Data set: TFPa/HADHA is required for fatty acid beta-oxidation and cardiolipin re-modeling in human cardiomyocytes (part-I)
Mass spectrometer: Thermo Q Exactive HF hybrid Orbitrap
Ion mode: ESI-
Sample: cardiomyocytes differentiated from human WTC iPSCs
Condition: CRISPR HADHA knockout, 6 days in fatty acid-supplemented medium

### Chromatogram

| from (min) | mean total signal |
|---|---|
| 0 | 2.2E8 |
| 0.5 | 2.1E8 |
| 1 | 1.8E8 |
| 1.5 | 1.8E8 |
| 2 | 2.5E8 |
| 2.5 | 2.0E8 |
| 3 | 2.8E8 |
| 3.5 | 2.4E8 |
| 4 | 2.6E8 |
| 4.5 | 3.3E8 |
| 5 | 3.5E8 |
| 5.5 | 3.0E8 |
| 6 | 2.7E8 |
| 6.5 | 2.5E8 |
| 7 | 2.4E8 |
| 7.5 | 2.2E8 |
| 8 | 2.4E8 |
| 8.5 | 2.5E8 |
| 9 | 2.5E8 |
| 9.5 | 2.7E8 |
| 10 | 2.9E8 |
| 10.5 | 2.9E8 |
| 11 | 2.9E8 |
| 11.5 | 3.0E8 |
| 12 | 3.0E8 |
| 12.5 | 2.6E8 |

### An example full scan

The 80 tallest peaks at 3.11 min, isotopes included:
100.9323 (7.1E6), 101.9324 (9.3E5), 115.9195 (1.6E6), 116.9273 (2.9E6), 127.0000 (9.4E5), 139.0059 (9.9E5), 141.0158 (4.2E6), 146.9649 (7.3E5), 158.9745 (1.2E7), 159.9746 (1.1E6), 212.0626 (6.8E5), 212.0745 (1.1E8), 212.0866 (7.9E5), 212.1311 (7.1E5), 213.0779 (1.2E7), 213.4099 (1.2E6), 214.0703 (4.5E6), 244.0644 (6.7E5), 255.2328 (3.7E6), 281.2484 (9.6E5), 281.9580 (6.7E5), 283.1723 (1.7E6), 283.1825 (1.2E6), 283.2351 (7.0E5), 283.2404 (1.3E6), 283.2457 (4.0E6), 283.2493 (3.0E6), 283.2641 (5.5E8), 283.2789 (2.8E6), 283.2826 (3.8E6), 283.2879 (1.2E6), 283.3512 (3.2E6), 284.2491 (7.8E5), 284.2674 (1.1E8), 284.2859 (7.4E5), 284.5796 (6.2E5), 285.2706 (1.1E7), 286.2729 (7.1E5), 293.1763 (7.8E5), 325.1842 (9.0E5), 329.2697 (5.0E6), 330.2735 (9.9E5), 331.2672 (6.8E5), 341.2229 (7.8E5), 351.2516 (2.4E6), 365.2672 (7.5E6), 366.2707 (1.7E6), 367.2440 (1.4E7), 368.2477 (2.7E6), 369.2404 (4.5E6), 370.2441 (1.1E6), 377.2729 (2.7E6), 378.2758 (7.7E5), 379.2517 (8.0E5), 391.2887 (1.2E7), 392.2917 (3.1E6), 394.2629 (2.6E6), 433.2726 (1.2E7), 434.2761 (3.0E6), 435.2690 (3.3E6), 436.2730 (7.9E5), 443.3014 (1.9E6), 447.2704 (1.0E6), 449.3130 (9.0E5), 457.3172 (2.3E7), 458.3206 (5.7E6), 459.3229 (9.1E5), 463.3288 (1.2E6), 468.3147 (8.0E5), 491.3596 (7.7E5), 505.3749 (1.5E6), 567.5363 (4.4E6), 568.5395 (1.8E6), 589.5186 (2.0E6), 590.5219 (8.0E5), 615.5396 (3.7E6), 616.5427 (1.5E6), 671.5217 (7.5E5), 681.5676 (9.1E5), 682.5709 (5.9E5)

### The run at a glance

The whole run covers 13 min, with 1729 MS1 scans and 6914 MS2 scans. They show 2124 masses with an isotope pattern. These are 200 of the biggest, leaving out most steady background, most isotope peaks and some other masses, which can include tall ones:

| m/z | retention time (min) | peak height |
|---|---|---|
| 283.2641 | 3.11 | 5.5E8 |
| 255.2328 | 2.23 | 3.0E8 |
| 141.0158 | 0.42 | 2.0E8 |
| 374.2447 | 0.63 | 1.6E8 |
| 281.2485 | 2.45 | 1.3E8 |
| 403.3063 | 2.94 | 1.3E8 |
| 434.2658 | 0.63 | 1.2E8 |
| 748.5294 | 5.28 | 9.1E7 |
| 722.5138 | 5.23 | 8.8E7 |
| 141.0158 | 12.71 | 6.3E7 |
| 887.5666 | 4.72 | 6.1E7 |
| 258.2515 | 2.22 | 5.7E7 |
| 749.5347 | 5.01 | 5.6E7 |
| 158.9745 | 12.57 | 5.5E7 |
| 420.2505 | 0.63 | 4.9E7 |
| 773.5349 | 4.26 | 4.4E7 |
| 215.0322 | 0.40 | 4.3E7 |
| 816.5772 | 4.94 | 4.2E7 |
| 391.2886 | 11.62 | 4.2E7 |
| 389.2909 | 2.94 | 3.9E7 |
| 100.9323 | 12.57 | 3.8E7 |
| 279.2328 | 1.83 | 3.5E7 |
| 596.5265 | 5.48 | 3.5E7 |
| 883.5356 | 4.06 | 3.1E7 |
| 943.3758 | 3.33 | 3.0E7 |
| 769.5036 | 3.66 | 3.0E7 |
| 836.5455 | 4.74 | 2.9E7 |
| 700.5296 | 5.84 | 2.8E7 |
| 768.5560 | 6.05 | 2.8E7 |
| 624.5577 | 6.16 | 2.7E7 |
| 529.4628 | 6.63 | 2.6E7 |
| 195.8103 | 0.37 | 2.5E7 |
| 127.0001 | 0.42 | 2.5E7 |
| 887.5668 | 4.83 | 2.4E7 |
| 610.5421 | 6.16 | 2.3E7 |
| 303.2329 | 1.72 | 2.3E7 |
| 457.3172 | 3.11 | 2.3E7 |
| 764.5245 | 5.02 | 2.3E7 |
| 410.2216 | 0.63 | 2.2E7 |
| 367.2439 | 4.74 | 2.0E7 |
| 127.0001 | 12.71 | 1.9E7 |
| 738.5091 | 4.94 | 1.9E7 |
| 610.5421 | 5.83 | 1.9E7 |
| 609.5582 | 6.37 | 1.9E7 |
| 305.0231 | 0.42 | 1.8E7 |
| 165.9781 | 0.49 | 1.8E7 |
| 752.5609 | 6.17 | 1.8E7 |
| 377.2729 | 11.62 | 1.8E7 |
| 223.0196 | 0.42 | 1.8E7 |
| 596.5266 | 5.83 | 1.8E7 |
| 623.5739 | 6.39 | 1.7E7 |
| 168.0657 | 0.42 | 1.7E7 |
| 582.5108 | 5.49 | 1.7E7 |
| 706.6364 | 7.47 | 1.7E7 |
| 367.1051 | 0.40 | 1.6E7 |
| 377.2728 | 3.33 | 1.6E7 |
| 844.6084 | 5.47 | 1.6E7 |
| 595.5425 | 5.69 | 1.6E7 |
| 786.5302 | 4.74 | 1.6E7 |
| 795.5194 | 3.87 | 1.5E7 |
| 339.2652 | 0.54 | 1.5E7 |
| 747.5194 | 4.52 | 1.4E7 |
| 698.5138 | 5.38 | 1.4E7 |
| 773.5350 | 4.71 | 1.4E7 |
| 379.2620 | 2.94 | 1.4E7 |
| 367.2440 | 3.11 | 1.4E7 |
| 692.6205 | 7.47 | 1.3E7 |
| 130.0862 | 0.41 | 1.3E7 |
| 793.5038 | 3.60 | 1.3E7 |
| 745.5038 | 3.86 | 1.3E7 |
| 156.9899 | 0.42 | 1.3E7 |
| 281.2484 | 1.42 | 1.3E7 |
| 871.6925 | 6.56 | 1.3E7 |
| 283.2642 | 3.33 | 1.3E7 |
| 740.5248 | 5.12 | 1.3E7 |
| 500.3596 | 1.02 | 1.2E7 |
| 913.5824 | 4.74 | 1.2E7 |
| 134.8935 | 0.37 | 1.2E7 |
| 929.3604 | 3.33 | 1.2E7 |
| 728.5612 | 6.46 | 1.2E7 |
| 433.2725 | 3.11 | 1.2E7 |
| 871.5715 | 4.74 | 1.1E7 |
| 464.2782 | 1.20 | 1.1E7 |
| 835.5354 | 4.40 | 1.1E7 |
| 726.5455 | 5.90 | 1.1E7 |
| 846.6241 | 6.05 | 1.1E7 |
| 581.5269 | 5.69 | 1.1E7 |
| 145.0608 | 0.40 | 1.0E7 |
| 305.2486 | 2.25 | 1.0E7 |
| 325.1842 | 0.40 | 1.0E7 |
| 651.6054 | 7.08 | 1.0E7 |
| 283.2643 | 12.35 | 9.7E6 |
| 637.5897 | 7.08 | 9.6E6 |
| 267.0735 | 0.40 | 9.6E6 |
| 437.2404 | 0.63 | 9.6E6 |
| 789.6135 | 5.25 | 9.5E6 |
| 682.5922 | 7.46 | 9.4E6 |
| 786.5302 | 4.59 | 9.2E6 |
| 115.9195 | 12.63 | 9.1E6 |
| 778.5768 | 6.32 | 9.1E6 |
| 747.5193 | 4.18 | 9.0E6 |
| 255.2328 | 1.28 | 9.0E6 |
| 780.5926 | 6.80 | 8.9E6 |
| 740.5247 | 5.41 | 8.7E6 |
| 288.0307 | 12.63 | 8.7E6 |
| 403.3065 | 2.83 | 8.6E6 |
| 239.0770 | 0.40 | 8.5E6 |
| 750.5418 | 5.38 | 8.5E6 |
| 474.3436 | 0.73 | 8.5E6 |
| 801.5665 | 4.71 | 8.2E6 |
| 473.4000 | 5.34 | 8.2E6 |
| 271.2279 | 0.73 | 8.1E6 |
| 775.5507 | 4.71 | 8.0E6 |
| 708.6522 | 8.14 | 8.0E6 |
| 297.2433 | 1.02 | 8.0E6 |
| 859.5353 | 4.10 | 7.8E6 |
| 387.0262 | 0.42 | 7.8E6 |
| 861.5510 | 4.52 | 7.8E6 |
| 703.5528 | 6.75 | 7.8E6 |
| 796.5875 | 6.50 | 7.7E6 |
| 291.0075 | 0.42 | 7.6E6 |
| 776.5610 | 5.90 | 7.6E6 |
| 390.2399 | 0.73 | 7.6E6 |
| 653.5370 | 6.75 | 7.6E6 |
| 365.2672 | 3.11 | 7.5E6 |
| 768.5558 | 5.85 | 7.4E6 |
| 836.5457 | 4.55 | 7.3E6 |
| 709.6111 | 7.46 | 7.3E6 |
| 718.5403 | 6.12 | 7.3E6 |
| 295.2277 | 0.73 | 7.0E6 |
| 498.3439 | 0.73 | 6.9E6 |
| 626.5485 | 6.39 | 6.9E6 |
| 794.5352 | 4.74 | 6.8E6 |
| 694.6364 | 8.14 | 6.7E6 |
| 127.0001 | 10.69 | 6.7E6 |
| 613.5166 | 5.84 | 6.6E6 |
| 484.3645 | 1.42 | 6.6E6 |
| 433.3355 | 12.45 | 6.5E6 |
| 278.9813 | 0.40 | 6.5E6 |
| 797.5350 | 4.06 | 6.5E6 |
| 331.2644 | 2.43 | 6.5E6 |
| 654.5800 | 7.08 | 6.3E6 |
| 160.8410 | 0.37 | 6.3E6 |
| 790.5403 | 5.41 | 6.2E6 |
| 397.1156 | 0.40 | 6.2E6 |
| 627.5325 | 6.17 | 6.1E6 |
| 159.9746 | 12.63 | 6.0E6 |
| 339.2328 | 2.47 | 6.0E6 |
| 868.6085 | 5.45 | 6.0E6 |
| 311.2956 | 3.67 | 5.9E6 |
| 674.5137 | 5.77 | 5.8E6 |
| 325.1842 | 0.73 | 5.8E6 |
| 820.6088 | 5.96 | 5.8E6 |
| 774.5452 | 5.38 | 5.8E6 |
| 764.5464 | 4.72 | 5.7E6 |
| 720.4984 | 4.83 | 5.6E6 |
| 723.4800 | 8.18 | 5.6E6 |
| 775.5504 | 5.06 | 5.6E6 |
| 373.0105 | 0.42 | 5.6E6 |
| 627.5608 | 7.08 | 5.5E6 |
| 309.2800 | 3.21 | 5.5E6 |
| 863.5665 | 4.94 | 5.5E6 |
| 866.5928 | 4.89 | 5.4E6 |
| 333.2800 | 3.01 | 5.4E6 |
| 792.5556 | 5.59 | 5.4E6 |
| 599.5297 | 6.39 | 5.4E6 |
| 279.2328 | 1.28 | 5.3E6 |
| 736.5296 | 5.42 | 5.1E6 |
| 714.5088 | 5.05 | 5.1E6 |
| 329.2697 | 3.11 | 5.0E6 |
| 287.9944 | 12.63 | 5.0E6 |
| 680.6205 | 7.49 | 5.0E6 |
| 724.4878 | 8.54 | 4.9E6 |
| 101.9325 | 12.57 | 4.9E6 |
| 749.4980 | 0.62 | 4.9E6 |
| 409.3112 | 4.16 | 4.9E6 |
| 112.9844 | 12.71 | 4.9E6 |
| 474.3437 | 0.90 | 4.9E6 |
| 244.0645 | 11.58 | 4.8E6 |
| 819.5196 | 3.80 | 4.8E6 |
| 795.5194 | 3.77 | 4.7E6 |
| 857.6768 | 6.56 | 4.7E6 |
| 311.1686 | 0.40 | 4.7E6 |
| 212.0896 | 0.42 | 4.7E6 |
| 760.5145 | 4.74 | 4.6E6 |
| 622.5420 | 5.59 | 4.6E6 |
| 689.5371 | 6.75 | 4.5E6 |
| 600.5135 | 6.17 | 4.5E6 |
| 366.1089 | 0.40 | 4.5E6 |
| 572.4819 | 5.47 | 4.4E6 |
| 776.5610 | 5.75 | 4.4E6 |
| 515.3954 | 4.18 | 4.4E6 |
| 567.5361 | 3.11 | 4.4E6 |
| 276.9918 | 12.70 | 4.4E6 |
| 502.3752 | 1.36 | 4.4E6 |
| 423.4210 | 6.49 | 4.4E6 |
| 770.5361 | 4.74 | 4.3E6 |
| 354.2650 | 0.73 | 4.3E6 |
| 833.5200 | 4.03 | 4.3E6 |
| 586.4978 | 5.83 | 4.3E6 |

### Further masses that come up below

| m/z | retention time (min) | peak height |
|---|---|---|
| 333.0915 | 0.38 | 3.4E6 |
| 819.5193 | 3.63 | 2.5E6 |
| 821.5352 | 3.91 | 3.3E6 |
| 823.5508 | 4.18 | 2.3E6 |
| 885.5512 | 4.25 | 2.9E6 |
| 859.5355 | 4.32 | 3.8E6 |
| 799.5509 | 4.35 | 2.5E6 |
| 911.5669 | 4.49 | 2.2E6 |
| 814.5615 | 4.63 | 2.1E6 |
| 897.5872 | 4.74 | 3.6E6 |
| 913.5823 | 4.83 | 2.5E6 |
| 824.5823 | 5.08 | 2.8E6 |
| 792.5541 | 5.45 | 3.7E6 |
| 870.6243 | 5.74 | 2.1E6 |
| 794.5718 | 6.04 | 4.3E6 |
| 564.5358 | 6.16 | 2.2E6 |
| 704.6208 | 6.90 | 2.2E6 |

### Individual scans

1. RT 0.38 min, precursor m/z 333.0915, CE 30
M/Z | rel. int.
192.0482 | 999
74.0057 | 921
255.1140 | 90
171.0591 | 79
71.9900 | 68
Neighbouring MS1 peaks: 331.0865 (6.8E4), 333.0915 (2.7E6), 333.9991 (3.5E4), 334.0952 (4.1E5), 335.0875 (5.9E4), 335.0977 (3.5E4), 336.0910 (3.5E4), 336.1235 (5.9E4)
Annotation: Penicillin G, CC1(C)SC2C(NC(=O)Cc3ccccc3)C(=O)N2C1C(=O)O or a close isomer (C16H18N2O4S, [M-H]-).
Peak formulas, by exact mass:
  171.0591 C7H11N2OS- (C9H6O3 lost)
  192.0482 C10H10NOS- (C6H7NO3 lost)
  255.1140 C15H15N2O2- (CH2O2S lost)

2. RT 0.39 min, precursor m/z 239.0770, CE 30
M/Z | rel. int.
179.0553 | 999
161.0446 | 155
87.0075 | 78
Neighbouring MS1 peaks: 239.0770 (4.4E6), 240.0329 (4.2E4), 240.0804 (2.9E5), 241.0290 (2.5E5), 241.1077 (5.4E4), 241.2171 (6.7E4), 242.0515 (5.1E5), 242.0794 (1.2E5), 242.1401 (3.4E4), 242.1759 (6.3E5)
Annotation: [M+CH3COO]- of C6H12O6; probably myo-Inositol, OC1C(O)C(O)C(O)C(O)C1O or a near isomer. Likely class: Organooxygen compounds.
Peak formulas, by exact mass:
  161.0446 C6H9O5- (C2H6O3 lost)
  179.0553 C6H11O6- (C2H4O2 lost)

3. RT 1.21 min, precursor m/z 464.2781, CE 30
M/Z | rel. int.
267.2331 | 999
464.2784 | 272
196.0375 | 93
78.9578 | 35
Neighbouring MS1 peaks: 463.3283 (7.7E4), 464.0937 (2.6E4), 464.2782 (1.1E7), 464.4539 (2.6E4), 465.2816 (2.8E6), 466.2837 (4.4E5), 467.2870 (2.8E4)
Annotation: lysophosphatidylethanolamine; LPE 17:1; C22H44NO7P; [M-H]-.
Peak formulas, by exact mass:
  196.0375 C5H11NO5P-
  267.2331 C17H31O2- (C5H12NO5P lost)
  464.2784 C22H43NO7P- (precursor)

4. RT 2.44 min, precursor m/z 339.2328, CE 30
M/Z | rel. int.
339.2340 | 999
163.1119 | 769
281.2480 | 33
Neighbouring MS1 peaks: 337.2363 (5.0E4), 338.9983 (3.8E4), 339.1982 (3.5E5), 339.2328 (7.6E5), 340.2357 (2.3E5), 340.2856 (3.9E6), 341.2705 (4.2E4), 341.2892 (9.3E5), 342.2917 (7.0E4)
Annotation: Tentatively 2,2`-Methylenebis(6-tert-butyl-p-cresol), Cc1cc(Cc2cc(C)cc(C(C)(C)C)c2O)c(O)c(C(C)(C)C)c1 (C23H32O2, [M-H]-). A better scan would help confirm this.
Possible structures for C23H32O2 [M-H]- (probability):
  2,2`-Methylenebis(6-tert-butyl-p-cresol), Cc1cc(Cc2cc(C)cc(C(C)(C)C)c2O)c(O)c(C(C)(C)C)c1: 0.69
  none of these: 0.31
Peak formulas, by exact mass:
  163.1119 C11H15O- (C12H16O lost)
  339.2340 C23H31O2- (precursor)

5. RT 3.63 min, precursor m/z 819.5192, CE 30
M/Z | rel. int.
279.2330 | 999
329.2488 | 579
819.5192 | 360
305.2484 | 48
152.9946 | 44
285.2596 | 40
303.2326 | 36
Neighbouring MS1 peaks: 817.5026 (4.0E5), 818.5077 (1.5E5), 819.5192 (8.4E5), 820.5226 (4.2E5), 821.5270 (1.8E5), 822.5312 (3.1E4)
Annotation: Level 3: PG 18:2_22:5 | C46H77O10P | [M-H]-.
Peak formulas, by exact mass:
  279.2330 C18H31O2-
  285.2596 C21H33-
  305.2484 C20H33O2-
  329.2488 C22H33O2-
  819.5192 C46H76O10P- (precursor)

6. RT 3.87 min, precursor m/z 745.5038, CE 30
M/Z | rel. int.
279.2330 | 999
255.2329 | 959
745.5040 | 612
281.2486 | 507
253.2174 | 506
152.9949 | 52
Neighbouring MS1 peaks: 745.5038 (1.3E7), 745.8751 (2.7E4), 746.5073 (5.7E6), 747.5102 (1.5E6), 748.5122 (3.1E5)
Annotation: phosphatidylglycerol (or its isomer BMP); PG 34:2; C40H75O10P; [M-H]-. Sum composition; the individual chains are not resolved.
Peak formulas, by exact mass:
  152.9949 C3H6O5P-
  253.2174 C16H29O2-
  255.2329 C16H31O2-
  279.2330 C18H31O2-
  281.2486 C18H33O2-
  745.5040 C40H74O10P- (precursor)

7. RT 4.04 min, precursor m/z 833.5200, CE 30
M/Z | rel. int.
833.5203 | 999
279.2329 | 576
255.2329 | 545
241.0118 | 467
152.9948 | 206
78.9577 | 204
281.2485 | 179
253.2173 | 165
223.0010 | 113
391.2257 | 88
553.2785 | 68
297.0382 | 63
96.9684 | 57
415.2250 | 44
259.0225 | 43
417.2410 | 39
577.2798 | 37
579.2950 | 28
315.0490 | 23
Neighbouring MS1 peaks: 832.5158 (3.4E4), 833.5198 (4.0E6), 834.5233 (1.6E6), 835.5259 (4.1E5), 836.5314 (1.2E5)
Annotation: phosphatidylinositol; PI 16:0_18:2; C43H79O13P; [M-H]-.
Peak formulas, by exact mass:
  152.9948 C3H6O5P-
  223.0010 C6H8O7P-
  241.0118 C6H10O8P-
  253.2173 C16H29O2-
  255.2329 C16H31O2-
  259.0225 C6H12O9P-
  279.2329 C18H31O2-
  281.2485 C18H33O2-
  297.0382 C9H14O9P-
  315.0490 C9H16O10P-
  391.2257 C19H36O6P-
  415.2250 C21H36O6P-
  417.2410 C21H38O6P-
  553.2785 C25H46O11P-
  577.2798 C27H46O11P-
  579.2950 C27H48O11P-
  833.5203 C43H78O13P- (precursor)

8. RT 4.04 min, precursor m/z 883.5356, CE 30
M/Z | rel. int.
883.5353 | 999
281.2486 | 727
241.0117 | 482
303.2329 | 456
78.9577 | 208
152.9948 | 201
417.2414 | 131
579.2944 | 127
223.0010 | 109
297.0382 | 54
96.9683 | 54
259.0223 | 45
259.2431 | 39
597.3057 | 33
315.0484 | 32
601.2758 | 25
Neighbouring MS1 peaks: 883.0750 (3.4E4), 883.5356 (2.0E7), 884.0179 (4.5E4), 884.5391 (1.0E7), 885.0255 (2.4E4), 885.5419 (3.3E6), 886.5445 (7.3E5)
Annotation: phosphatidylinositol; PI 18:1_20:4; C47H81O13P; [M-H]-.
Peak formulas, by exact mass:
  152.9948 C3H6O5P-
  223.0010 C6H8O7P-
  241.0117 C6H10O8P-
  259.0223 C6H12O9P-
  259.2431 C19H31-
  281.2486 C18H33O2-
  297.0382 C9H14O9P-
  303.2329 C20H31O2-
  315.0484 C9H16O10P-
  417.2414 C21H38O6P-
  579.2944 C27H48O11P-
  597.3057 C27H50O12P-
  883.5353 C47H80O13P- (precursor)

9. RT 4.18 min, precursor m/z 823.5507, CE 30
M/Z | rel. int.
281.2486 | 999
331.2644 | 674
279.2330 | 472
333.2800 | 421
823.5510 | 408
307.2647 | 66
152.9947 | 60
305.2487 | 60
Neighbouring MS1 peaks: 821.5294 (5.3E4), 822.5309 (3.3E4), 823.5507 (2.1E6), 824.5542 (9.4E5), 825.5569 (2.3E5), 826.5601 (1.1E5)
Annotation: phosphatidylglycerol (or its isomer BMP); PG 40:5; C46H81O10P; [M-H]-. Sum composition; the individual chains are not resolved.
Peak formulas, by exact mass:
  279.2330 C18H31O2-
  281.2486 C18H33O2-
  305.2487 C20H33O2-
  307.2647 C20H35O2-
  331.2644 C22H35O2-
  333.2800 C22H37O2-
  823.5510 C46H80O10P- (precursor)

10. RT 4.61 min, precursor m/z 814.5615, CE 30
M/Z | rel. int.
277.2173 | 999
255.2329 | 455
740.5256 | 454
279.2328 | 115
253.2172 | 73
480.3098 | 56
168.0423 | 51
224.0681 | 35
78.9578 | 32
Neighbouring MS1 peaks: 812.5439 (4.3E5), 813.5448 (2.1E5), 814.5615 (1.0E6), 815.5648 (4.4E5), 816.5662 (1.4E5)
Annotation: The fragments point to phosphatidylcholine: PC 16:0_18:3, C42H78NO8P, [M+CH3COO]-. Chain lengths come from the fragments; sn-positions and double-bond positions are open.
Peak formulas, by exact mass:
  168.0423 C4H11NO4P-
  253.2172 C16H29O2-
  255.2329 C16H31O2-
  277.2173 C18H29O2-
  279.2328 C18H31O2-
  480.3098 C23H47NO7P-

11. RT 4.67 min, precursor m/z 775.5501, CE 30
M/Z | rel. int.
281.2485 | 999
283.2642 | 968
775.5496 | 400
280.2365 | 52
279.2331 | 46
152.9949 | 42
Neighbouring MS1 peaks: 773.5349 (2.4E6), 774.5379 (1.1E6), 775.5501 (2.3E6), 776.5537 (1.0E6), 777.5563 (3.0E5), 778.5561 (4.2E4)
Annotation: [M-H]- of PG 18:0_18:1, C42H81O10P (rule-based lipid annotation).
Peak formulas, by exact mass:
  152.9949 C3H6O5P-
  279.2331 C18H31O2-
  281.2485 C18H33O2-
  283.2642 C18H35O2-
  775.5496 C42H80O10P- (precursor)

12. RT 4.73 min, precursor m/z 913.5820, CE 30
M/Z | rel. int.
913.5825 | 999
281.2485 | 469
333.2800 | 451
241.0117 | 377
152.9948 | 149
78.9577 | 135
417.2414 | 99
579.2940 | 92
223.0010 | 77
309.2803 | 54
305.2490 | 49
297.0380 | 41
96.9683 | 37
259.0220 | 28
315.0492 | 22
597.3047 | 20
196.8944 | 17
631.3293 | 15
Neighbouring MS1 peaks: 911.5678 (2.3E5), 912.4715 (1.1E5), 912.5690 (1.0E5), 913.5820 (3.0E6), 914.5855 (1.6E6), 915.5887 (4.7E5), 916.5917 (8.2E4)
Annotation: phosphatidylinositol; PI 18:1_22:3; C49H87O13P; [M-H]-.
Peak formulas, by exact mass:
  152.9948 C3H6O5P-
  223.0010 C6H8O7P-
  241.0117 C6H10O8P-
  259.0220 C6H12O9P-
  281.2485 C18H33O2-
  297.0380 C9H14O9P-
  305.2490 C20H33O2-
  309.2803 C20H37O2-
  315.0492 C9H16O10P-
  333.2800 C22H37O2-
  417.2414 C21H38O6P-
  579.2940 C27H48O11P-
  597.3047 C27H50O12P-
  913.5825 C49H86O13P- (precursor)

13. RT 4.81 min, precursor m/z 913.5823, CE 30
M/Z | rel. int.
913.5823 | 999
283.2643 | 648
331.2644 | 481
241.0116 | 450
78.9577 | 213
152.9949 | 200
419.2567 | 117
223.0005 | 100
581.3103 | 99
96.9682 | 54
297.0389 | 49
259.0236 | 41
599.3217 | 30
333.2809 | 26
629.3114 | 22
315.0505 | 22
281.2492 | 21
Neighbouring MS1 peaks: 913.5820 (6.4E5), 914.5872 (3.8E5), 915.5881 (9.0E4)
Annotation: Fragments are those of a phosphatidylinositol. Mass fits PI 18:0_22:4, C49H87O13P, as [M-H]-. Chain lengths come from the fragments; sn-positions and double-bond positions are open.
Peak formulas, by exact mass:
  152.9949 C3H6O5P-
  223.0005 C6H8O7P-
  241.0116 C6H10O8P-
  283.2643 C18H35O2-
  297.0389 C9H14O9P-
  331.2644 C22H35O2-
  419.2567 C21H40O6P-
  581.3103 C27H50O11P-
  599.3217 C27H52O12P-
  913.5823 C49H86O13P- (precursor)

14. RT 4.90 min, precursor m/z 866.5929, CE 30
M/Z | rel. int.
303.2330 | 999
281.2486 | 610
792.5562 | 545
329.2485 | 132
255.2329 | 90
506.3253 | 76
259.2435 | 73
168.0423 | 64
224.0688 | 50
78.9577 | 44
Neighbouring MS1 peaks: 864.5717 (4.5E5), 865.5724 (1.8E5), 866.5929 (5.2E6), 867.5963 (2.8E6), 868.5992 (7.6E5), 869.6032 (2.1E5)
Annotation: [M+CH3COO]- of PC 18:1_20:4, C46H82NO8P (rule-based lipid annotation). Chain lengths come from the fragments; sn-positions and double-bond positions are open.
Peak formulas, by exact mass:
  168.0423 C4H11NO4P-
  224.0688 C7H15NO5P-
  255.2329 C16H31O2-
  259.2435 C19H31-
  281.2486 C18H33O2-
  303.2330 C20H31O2-
  329.2485 C22H33O2-
  506.3253 C25H49NO7P-
  792.5562 C45H79NO8P- (C3H6O2 lost)

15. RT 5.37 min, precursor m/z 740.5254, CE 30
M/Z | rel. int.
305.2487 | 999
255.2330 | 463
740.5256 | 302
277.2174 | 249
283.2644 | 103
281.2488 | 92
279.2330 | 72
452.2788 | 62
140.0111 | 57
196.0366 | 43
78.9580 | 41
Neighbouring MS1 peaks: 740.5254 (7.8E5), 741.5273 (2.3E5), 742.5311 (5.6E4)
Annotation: [M-H]- of PE 16:0_20:3, C41H76NO8P (rule-based lipid annotation).
Peak formulas, by exact mass:
  140.0111 C2H7NO4P-
  255.2330 C16H31O2-
  277.2174 C18H29O2-
  279.2330 C18H31O2-
  281.2488 C18H33O2-
  283.2644 C18H35O2-
  305.2487 C20H33O2-
  452.2788 C21H43NO7P-
  740.5256 C41H75NO8P- (precursor)

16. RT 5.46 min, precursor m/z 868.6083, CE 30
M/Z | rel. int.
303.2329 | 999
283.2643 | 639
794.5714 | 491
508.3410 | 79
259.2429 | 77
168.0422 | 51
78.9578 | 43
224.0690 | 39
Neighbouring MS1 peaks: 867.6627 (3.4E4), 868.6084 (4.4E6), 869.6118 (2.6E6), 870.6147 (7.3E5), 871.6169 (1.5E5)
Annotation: Lipid: PC 18:0_20:4 (C46H84NO8P, [M+CH3COO]-).
Peak formulas, by exact mass:
  168.0422 C4H11NO4P-
  259.2429 C19H31-
  283.2643 C18H35O2-
  303.2329 C20H31O2-
  508.3410 C25H51NO7P-
  794.5714 C45H81NO8P- (C3H6O2 lost)

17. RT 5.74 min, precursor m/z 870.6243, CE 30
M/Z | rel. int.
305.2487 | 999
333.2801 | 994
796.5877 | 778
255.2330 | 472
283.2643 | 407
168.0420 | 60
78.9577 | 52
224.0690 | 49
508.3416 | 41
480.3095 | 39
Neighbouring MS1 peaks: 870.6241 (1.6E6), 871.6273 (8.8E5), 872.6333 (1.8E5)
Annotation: Lipid: PC 38:3 (C46H86NO8P, [M+CH3COO]-).
Peak formulas, by exact mass:
  224.0690 C7H15NO5P-
  255.2330 C16H31O2-
  283.2643 C18H35O2-
  305.2487 C20H33O2-
  333.2801 C22H37O2-
  508.3416 C25H51NO7P-
  796.5877 C45H83NO8P- (C3H6O2 lost)

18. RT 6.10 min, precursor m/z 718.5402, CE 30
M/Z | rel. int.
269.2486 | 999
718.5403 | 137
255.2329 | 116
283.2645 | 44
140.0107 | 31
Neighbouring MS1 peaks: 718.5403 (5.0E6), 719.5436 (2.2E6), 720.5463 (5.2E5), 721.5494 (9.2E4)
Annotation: [M-H]- of PE 17:0_17:0, C39H78NO8P (rule-based lipid annotation).
Peak formulas, by exact mass:
  255.2329 C16H31O2-
  269.2486 C17H33O2-
  283.2645 C18H35O2-
  718.5403 C39H77NO8P- (precursor)

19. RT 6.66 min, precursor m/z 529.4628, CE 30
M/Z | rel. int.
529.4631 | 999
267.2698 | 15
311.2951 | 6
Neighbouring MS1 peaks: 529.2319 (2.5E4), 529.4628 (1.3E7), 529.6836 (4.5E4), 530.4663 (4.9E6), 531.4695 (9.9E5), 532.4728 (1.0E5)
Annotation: [M-H]- of C35H62O3; probably Irganox 1076, CCCCCCCCCCCCCCCCCCOC(=O)CCc1cc(C(C)(C)C)c(O)c(C(C)(C)C)c1 or a near isomer. Likely class: Fatty Acyls.
Possible structures for C35H62O3 [M-H]- (probability):
  Irganox 1076, CCCCCCCCCCCCCCCCCCOC(=O)CCc1cc(C(C)(C)C)c(O)c(C(C)(C)C)c1: 0.33
  octadecyl 3-(2,3-ditert-butyl-4-hydroxyphenyl)propanoate, CCCCCCCCCCCCCCCCCCOC(=O)CCc1ccc(O)c(C(C)(C)C)c1C(C)(C)C: 0.07
  octadecyl 3-(2,6-ditert-butyl-4-hydroxyphenyl)propanoate, CCCCCCCCCCCCCCCCCCOC(=O)CCc1c(C(C)(C)C)cc(O)cc1C(C)(C)C: 0.06
  CCCCCCCCCCCC(CCCCCC)OC(=O)CCc1cc(C(C)(C)C)c(O)c(C(C)(C)C)c1: 0.04
  octadecyl 3-(2,5-ditert-butyl-4-hydroxyphenyl)propanoate, CCCCCCCCCCCCCCCCCCOC(=O)CCc1cc(C(C)(C)C)c(O)cc1C(C)(C)C: 0.03
  none of these: 0.47
Peak formulas, by exact mass:
  267.2698 C18H35O-
  311.2951 C20H39O2-
  529.4631 C35H61O3- (precursor)

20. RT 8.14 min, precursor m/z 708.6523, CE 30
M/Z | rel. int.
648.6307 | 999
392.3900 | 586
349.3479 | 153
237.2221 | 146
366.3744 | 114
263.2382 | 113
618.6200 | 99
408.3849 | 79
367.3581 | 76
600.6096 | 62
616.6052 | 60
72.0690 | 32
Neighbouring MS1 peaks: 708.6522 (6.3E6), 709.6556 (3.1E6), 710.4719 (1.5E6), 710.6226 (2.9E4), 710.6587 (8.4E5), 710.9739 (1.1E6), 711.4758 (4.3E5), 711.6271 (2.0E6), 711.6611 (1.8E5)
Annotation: Lipid Cer 42:1;O2 (C42H83NO3, [M+CH3COO]-), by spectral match.
Peak formulas, by exact mass:
  237.2221 C16H29O-
  263.2382 C18H31O-
  349.3479 C24H45O-
  366.3744 C24H48NO-
  367.3581 C24H47O2-
  392.3900 C26H50NO-
  408.3849 C26H50NO2-
  600.6096 C41H78NO- (C3H8O4 lost)
  616.6052 C41H78NO2- (C3H8O3 lost)
  618.6200 C41H80NO2- (C3H6O3 lost)
  648.6307 C42H82NO3- (C2H4O2 lost)

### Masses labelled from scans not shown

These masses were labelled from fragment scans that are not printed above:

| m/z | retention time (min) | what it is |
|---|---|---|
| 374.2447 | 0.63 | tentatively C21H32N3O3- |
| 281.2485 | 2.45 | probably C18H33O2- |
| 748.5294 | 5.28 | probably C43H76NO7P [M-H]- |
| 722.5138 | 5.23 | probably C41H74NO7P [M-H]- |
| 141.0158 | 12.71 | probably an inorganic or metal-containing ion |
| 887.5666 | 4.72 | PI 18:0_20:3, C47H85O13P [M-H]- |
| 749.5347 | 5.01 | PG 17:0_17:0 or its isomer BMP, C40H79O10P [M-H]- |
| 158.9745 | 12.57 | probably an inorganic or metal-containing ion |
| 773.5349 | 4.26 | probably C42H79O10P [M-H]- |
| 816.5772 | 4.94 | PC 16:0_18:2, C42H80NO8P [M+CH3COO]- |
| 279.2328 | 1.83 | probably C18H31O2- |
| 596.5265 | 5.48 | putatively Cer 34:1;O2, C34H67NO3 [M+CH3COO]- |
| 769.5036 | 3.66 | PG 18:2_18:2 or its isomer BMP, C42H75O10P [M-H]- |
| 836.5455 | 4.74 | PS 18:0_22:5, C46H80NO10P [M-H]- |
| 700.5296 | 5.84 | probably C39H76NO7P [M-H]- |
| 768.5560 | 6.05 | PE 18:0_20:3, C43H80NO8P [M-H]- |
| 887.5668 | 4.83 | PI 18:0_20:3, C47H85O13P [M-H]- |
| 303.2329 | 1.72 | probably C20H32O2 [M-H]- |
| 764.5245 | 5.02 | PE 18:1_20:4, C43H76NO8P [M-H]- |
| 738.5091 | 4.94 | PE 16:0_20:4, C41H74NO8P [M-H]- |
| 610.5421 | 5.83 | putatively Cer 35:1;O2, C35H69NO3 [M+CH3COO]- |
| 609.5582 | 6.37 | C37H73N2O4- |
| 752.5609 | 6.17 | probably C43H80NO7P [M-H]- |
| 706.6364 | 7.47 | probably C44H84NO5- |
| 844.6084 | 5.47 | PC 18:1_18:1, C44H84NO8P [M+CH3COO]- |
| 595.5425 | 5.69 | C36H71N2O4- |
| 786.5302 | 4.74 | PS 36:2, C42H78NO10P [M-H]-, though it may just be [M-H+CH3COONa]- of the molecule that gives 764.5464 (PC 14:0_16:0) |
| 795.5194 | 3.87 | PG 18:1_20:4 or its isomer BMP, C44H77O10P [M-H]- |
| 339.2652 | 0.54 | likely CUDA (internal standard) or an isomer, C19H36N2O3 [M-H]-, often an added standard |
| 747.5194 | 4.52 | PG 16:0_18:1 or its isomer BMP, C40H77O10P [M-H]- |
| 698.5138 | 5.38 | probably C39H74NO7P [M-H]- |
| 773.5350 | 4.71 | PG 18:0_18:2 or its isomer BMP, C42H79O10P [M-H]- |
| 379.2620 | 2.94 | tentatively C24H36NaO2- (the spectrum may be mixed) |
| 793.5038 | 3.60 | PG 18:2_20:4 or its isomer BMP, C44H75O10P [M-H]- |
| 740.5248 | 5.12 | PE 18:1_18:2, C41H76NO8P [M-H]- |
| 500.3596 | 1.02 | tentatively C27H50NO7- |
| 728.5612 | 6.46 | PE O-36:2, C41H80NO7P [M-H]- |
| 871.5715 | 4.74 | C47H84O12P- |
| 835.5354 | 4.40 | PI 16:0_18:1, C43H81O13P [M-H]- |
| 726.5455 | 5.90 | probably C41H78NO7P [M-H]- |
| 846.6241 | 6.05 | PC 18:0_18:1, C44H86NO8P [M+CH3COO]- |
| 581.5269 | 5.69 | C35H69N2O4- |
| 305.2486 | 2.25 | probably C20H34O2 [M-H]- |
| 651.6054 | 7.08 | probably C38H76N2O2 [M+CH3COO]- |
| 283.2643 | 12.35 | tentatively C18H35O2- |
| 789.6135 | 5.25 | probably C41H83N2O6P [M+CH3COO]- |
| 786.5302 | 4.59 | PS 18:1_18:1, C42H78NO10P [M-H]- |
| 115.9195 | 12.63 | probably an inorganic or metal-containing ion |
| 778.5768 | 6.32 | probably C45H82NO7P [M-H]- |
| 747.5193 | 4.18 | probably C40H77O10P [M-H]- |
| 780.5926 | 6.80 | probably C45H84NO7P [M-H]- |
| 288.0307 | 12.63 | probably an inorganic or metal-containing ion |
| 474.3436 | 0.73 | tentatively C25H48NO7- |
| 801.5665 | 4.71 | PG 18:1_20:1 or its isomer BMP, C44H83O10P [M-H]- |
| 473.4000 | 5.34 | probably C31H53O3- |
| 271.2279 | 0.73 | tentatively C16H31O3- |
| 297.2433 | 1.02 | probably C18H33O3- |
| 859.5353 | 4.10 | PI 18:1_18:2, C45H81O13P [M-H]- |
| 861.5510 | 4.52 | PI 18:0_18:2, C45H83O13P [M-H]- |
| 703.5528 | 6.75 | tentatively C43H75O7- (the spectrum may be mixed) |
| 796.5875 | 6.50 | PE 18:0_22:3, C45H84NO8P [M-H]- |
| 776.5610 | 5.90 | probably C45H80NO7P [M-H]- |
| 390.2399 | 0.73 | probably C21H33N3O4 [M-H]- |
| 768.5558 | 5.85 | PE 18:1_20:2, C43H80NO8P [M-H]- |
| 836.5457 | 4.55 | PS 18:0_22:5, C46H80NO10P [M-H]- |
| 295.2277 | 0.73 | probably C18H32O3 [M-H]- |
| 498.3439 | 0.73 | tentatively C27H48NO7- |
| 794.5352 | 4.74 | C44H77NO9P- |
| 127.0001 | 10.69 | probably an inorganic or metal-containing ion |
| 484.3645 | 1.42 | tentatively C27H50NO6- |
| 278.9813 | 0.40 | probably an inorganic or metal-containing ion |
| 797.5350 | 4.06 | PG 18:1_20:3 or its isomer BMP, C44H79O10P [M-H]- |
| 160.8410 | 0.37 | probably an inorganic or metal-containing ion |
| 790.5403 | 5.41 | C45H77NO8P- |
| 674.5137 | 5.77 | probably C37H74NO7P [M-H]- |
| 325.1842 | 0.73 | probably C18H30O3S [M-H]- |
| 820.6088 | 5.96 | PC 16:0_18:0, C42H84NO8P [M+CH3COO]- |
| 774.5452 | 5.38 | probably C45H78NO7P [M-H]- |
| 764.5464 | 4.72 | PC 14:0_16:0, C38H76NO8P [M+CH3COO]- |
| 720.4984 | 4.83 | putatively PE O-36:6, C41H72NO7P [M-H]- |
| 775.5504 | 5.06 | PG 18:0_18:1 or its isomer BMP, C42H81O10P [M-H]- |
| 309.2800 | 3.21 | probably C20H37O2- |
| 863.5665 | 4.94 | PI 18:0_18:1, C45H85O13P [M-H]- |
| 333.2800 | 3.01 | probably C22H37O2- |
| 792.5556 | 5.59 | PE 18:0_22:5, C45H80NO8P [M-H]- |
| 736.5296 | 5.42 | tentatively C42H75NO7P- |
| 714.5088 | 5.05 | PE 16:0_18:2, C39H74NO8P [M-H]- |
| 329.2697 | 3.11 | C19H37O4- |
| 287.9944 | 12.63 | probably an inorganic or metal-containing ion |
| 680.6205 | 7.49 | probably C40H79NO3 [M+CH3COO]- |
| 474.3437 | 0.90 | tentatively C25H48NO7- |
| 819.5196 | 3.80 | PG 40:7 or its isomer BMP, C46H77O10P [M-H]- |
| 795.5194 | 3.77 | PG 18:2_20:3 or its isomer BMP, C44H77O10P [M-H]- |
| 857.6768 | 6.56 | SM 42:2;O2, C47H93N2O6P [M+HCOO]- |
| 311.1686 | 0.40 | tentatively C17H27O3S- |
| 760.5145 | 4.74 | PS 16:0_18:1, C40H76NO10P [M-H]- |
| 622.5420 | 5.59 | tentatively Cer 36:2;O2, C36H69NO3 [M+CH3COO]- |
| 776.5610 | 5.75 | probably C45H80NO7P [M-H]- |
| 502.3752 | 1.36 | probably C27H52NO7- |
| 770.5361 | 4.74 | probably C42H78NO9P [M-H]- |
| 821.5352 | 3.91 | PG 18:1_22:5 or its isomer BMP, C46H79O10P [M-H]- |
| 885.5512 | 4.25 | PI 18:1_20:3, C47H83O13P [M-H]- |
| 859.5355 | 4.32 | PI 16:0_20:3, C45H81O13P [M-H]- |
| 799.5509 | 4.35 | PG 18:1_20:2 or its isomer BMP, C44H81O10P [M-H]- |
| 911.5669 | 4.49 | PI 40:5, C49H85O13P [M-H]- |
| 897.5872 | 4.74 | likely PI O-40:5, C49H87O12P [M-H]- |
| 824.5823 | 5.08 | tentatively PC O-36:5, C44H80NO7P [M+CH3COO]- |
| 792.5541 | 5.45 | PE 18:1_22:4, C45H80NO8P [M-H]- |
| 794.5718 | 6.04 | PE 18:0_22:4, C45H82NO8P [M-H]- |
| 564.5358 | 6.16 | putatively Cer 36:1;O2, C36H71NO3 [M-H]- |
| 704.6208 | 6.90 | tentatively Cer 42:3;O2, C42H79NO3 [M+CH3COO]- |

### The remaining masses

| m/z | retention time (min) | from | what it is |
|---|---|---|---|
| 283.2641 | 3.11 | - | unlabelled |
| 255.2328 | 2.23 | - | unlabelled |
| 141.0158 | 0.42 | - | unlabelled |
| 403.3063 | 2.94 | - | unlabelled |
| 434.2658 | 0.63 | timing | probably [M+CH3COO]- of the molecule that gives 374.2447 (tentatively C21H33N3O3) |
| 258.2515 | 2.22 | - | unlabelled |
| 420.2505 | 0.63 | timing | probably [M+HCOO]- of the molecule that gives 374.2447 (tentatively C21H33N3O3) |
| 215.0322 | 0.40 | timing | probably [M+Cl]- of the molecule that gives 239.0770 (likely myo-Inositol or an isomer) |
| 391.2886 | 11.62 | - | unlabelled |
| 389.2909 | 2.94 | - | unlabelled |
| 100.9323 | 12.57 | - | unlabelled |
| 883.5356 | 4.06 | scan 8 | PI 18:1_20:4, C47H81O13P [M-H]- |
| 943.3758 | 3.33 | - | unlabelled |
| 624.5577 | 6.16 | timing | probably [M+CH3COO]- of the molecule that gives 564.5358 (putatively Cer 36:1;O2) |
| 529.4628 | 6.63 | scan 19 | likely Irganox 1076 or an isomer, C35H62O3 [M-H]-, usually a lab contaminant |
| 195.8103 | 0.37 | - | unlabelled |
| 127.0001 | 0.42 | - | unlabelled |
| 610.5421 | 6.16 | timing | probably [M+HCOO]- of the molecule that gives 564.5358 (putatively Cer 36:1;O2) |
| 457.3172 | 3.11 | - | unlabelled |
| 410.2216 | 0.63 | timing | probably [M+Cl]- of the molecule that gives 374.2447 (tentatively C21H33N3O3) |
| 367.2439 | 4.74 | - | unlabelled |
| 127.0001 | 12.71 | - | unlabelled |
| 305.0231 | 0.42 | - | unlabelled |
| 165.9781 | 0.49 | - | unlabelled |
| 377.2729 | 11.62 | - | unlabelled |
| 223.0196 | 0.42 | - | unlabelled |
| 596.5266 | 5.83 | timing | probably [M+HCOO]- of the molecule that gives 610.5421 (putatively Cer 35:1;O2) |
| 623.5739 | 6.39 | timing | probably [M+CH3COO]- of the molecule that gives 609.5582 (C36H72N2O2) |
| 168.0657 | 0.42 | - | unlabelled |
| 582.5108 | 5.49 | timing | probably [M+HCOO]- of the molecule that gives 596.5265 (putatively Cer 34:1;O2) |
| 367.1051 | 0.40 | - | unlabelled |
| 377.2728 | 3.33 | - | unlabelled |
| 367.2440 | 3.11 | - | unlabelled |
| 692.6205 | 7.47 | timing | probably [M+HCOO]- of the molecule that gives 706.6364 (C42H81NO3) |
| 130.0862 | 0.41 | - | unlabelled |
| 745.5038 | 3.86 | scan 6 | PG 34:2 or its isomer BMP, C40H75O10P [M-H]- |
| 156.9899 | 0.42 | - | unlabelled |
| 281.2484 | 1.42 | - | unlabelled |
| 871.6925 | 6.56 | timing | probably [M+CH3COO]- of the molecule that gives 857.6768 (SM 42:2;O2) |
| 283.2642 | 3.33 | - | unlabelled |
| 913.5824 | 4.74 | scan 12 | PI 18:1_22:3, C49H87O13P [M-H]- |
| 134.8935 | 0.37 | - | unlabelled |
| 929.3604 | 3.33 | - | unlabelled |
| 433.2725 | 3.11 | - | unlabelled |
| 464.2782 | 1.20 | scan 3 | LPE 17:1, C22H44NO7P [M-H]- |
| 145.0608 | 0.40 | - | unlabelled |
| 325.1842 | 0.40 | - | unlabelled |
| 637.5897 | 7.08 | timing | probably [M+HCOO]- of the molecule that gives 651.6054 (C38H76N2O2) |
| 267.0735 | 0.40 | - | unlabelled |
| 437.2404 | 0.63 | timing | probably [M+NO3]- of the molecule that gives 374.2447 (tentatively C21H33N3O3) |
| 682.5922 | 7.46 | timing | probably [M+Cl]- of the molecule that gives 706.6364 (C42H81NO3) |
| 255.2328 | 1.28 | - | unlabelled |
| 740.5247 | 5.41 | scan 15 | PE 16:0_20:3, C41H76NO8P [M-H]- |
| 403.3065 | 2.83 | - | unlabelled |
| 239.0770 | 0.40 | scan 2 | likely myo-Inositol or an isomer, C6H12O6 [M+CH3COO]- |
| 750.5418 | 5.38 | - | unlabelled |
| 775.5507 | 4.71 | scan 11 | PG 18:0_18:1 or its isomer BMP, C42H81O10P [M-H]- |
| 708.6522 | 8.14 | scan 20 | putatively Cer 42:1;O2, C42H83NO3 [M+CH3COO]- |
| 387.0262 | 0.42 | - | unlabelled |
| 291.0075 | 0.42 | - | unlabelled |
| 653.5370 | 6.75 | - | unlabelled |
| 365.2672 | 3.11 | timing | probably [M-H+CH3COONa]- of the molecule that gives 329.2697 (C18H36O2) |
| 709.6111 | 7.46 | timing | probably [M+NO3]- of the molecule that gives 706.6364 (C42H81NO3) |
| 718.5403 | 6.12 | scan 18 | PE 17:0_17:0, C39H78NO8P [M-H]- |
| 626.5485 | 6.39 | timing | probably [M+NO3]- of the molecule that gives 609.5582 (C36H72N2O2) |
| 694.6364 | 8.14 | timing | probably [M+HCOO]- of the molecule that gives 708.6522 (putatively Cer 42:1;O2) |
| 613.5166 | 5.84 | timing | probably [M+NO3]- of the molecule that gives 610.5421 (putatively Cer 35:1;O2) |
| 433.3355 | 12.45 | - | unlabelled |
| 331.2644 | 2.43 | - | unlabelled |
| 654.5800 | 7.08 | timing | probably [M+NO3]- of the molecule that gives 651.6054 (C38H76N2O2) |
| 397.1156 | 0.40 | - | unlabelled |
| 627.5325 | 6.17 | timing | probably [M+NO3]- of the molecule that gives 564.5358 (putatively Cer 36:1;O2) |
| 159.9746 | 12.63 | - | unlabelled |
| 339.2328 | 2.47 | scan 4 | tentatively 2,2`-Methylenebis(6-tert-butyl-p-cresol), C23H32O2 [M-H]-, usually a lab contaminant |
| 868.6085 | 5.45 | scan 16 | PC 18:0_20:4, C46H84NO8P [M+CH3COO]- |
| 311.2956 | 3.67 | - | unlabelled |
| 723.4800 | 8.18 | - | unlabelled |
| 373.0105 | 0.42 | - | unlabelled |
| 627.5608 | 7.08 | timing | probably [M+Cl]- of the molecule that gives 651.6054 (C38H76N2O2) |
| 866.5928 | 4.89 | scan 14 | PC 18:1_20:4, C46H82NO8P [M+CH3COO]- |
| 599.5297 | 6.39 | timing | probably [M+Cl]- of the molecule that gives 609.5582 (C36H72N2O2) |
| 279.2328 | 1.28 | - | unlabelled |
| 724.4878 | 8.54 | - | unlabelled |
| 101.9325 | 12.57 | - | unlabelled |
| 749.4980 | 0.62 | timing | probably [2M-H]- of the molecule that gives 374.2447 (tentatively C21H33N3O3) |
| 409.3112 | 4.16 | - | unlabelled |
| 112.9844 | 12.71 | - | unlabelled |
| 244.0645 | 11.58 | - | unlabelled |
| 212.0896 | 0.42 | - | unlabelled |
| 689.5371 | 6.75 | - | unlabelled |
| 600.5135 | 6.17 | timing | probably [M+Cl]- of the molecule that gives 564.5358 (putatively Cer 36:1;O2) |
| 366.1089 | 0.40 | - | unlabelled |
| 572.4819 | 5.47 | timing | probably [M+Cl]- of the molecule that gives 596.5265 (putatively Cer 34:1;O2) |
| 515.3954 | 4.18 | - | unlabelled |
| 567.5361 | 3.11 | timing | probably [2M-H]- of the molecule that gives 329.2697 (C18H36O2) |
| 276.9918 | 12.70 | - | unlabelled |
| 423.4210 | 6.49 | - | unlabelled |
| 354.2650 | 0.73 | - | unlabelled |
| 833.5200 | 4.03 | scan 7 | PI 16:0_18:2, C43H79O13P [M-H]- |
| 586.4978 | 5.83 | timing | probably [M+Cl]- of the molecule that gives 610.5421 (putatively Cer 35:1;O2) |
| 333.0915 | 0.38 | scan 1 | Penicillin G or an isomer, C16H18N2O4S [M-H]- |
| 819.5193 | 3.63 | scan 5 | PG 18:2_22:5 or its isomer BMP, C46H77O10P [M-H]- |
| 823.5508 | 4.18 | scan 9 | PG 40:5 or its isomer BMP, C46H81O10P [M-H]- |
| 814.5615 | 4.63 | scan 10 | PC 16:0_18:3, C42H78NO8P [M+CH3COO]- |
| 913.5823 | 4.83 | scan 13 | PI 18:0_22:4, C49H87O13P [M-H]- |
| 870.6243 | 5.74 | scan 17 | PC 38:3, C46H86NO8P [M+CH3COO]- |

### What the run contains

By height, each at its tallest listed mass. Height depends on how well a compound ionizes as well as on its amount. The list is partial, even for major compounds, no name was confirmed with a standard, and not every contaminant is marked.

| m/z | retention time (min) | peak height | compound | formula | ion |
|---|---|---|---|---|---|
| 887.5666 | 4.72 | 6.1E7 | PI 18:0_20:3 | C47H85O13P | [M-H]- |
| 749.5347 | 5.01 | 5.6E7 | PG 17:0_17:0 or its isomer BMP | C40H79O10P | [M-H]- |
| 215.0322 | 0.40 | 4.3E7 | likely myo-Inositol or an isomer | C6H12O6 | probably [M+Cl]- |
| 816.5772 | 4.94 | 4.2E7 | PC 16:0_18:2 | C42H80NO8P | [M+CH3COO]- |
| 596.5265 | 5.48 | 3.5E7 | putatively Cer 34:1;O2 | C34H67NO3 | [M+CH3COO]- |
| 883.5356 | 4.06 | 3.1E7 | PI 18:1_20:4 | C47H81O13P | [M-H]- |
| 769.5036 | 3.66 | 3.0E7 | PG 18:2_18:2 or its isomer BMP | C42H75O10P | [M-H]- |
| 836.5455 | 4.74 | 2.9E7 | PS 18:0_22:5 | C46H80NO10P | [M-H]- |
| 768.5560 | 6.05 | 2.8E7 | PE 18:0_20:3 | C43H80NO8P | [M-H]- |
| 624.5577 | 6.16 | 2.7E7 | putatively Cer 36:1;O2 | C36H71NO3 | probably [M+CH3COO]- |
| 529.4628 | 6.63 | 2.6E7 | likely Irganox 1076 or an isomer, usually a lab contaminant | C35H62O3 | [M-H]- |
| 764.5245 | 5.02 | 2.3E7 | PE 18:1_20:4 | C43H76NO8P | [M-H]- |
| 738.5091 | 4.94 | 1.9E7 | PE 16:0_20:4 | C41H74NO8P | [M-H]- |
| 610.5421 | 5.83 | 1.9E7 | putatively Cer 35:1;O2 | C35H69NO3 | [M+CH3COO]- |
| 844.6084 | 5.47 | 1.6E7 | PC 18:1_18:1 | C44H84NO8P | [M+CH3COO]- |
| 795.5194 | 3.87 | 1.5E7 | PG 18:1_20:4 or its isomer BMP | C44H77O10P | [M-H]- |
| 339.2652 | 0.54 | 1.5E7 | likely CUDA (internal standard) or an isomer, often an added standard | C19H36N2O3 | [M-H]- |
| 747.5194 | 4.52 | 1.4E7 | PG 16:0_18:1 or its isomer BMP | C40H77O10P | [M-H]- |
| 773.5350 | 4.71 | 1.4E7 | PG 18:0_18:2 or its isomer BMP | C42H79O10P | [M-H]- |
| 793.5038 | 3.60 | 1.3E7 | PG 18:2_20:4 or its isomer BMP | C44H75O10P | [M-H]- |
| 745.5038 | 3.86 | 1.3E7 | PG 34:2 or its isomer BMP | C40H75O10P | [M-H]- |
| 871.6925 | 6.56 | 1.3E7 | SM 42:2;O2 | C47H93N2O6P | probably [M+CH3COO]- |
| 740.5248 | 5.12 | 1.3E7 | PE 18:1_18:2 | C41H76NO8P | [M-H]- |
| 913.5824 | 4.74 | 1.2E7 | PI 18:1_22:3 | C49H87O13P | [M-H]- |
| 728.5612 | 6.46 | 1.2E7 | PE O-36:2 | C41H80NO7P | [M-H]- |
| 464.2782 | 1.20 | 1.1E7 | LPE 17:1 | C22H44NO7P | [M-H]- |
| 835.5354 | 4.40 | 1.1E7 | PI 16:0_18:1 | C43H81O13P | [M-H]- |
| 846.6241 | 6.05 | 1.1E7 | PC 18:0_18:1 | C44H86NO8P | [M+CH3COO]- |
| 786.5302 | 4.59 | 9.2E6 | PS 18:1_18:1 | C42H78NO10P | [M-H]- |
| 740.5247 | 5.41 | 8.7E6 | PE 16:0_20:3 | C41H76NO8P | [M-H]- |
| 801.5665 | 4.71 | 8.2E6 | PG 18:1_20:1 or its isomer BMP | C44H83O10P | [M-H]- |
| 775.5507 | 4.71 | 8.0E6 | PG 18:0_18:1 or its isomer BMP | C42H81O10P | [M-H]- |
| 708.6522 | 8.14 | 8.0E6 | putatively Cer 42:1;O2 | C42H83NO3 | [M+CH3COO]- |
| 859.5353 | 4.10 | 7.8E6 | PI 18:1_18:2 | C45H81O13P | [M-H]- |
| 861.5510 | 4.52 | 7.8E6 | PI 18:0_18:2 | C45H83O13P | [M-H]- |
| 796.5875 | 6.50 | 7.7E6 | PE 18:0_22:3 | C45H84NO8P | [M-H]- |
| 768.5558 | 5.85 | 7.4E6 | PE 18:1_20:2 | C43H80NO8P | [M-H]- |
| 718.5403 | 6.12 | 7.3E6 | PE 17:0_17:0 | C39H78NO8P | [M-H]- |
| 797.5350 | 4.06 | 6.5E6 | PG 18:1_20:3 or its isomer BMP | C44H79O10P | [M-H]- |
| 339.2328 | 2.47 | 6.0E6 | tentatively 2,2`-Methylenebis(6-tert-butyl-p-cresol), usually a lab contaminant | C23H32O2 | [M-H]- |
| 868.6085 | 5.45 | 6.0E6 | PC 18:0_20:4 | C46H84NO8P | [M+CH3COO]- |
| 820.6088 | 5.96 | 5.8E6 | PC 16:0_18:0 | C42H84NO8P | [M+CH3COO]- |
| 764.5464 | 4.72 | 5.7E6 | PC 14:0_16:0 | C38H76NO8P | [M+CH3COO]- |
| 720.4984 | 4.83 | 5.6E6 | putatively PE O-36:6 | C41H72NO7P | [M-H]- |
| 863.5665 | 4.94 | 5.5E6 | PI 18:0_18:1 | C45H85O13P | [M-H]- |
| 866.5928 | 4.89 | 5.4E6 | PC 18:1_20:4 | C46H82NO8P | [M+CH3COO]- |
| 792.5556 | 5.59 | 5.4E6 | PE 18:0_22:5 | C45H80NO8P | [M-H]- |
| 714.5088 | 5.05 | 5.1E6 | PE 16:0_18:2 | C39H74NO8P | [M-H]- |
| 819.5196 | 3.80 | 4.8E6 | PG 40:7 or its isomer BMP | C46H77O10P | [M-H]- |
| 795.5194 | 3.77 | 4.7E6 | PG 18:2_20:3 or its isomer BMP | C44H77O10P | [M-H]- |
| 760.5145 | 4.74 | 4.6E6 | PS 16:0_18:1 | C40H76NO10P | [M-H]- |
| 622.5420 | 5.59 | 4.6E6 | tentatively Cer 36:2;O2 | C36H69NO3 | [M+CH3COO]- |
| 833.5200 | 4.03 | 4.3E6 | PI 16:0_18:2 | C43H79O13P | [M-H]- |
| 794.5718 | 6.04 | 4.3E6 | PE 18:0_22:4 | C45H82NO8P | [M-H]- |
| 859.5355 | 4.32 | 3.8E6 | PI 16:0_20:3 | C45H81O13P | [M-H]- |
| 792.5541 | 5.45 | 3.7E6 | PE 18:1_22:4 | C45H80NO8P | [M-H]- |
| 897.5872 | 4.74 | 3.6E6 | likely PI O-40:5 | C49H87O12P | [M-H]- |
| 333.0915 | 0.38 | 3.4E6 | Penicillin G or an isomer | C16H18N2O4S | [M-H]- |
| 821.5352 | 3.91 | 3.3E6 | PG 18:1_22:5 or its isomer BMP | C46H79O10P | [M-H]- |
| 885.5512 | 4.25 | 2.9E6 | PI 18:1_20:3 | C47H83O13P | [M-H]- |
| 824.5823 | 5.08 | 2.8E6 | tentatively PC O-36:5 | C44H80NO7P | [M+CH3COO]- |
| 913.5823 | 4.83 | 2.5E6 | PI 18:0_22:4 | C49H87O13P | [M-H]- |
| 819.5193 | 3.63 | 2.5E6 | PG 18:2_22:5 or its isomer BMP | C46H77O10P | [M-H]- |
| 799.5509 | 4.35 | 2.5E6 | PG 18:1_20:2 or its isomer BMP | C44H81O10P | [M-H]- |
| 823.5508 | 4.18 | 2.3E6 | PG 40:5 or its isomer BMP | C46H81O10P | [M-H]- |
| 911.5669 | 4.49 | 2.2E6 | PI 40:5 | C49H85O13P | [M-H]- |
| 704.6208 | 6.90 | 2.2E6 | tentatively Cer 42:3;O2 | C42H79NO3 | [M+CH3COO]- |
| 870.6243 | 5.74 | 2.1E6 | PC 38:3 | C46H86NO8P | [M+CH3COO]- |
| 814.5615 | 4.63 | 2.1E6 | PC 16:0_18:3 | C42H78NO8P | [M+CH3COO]- |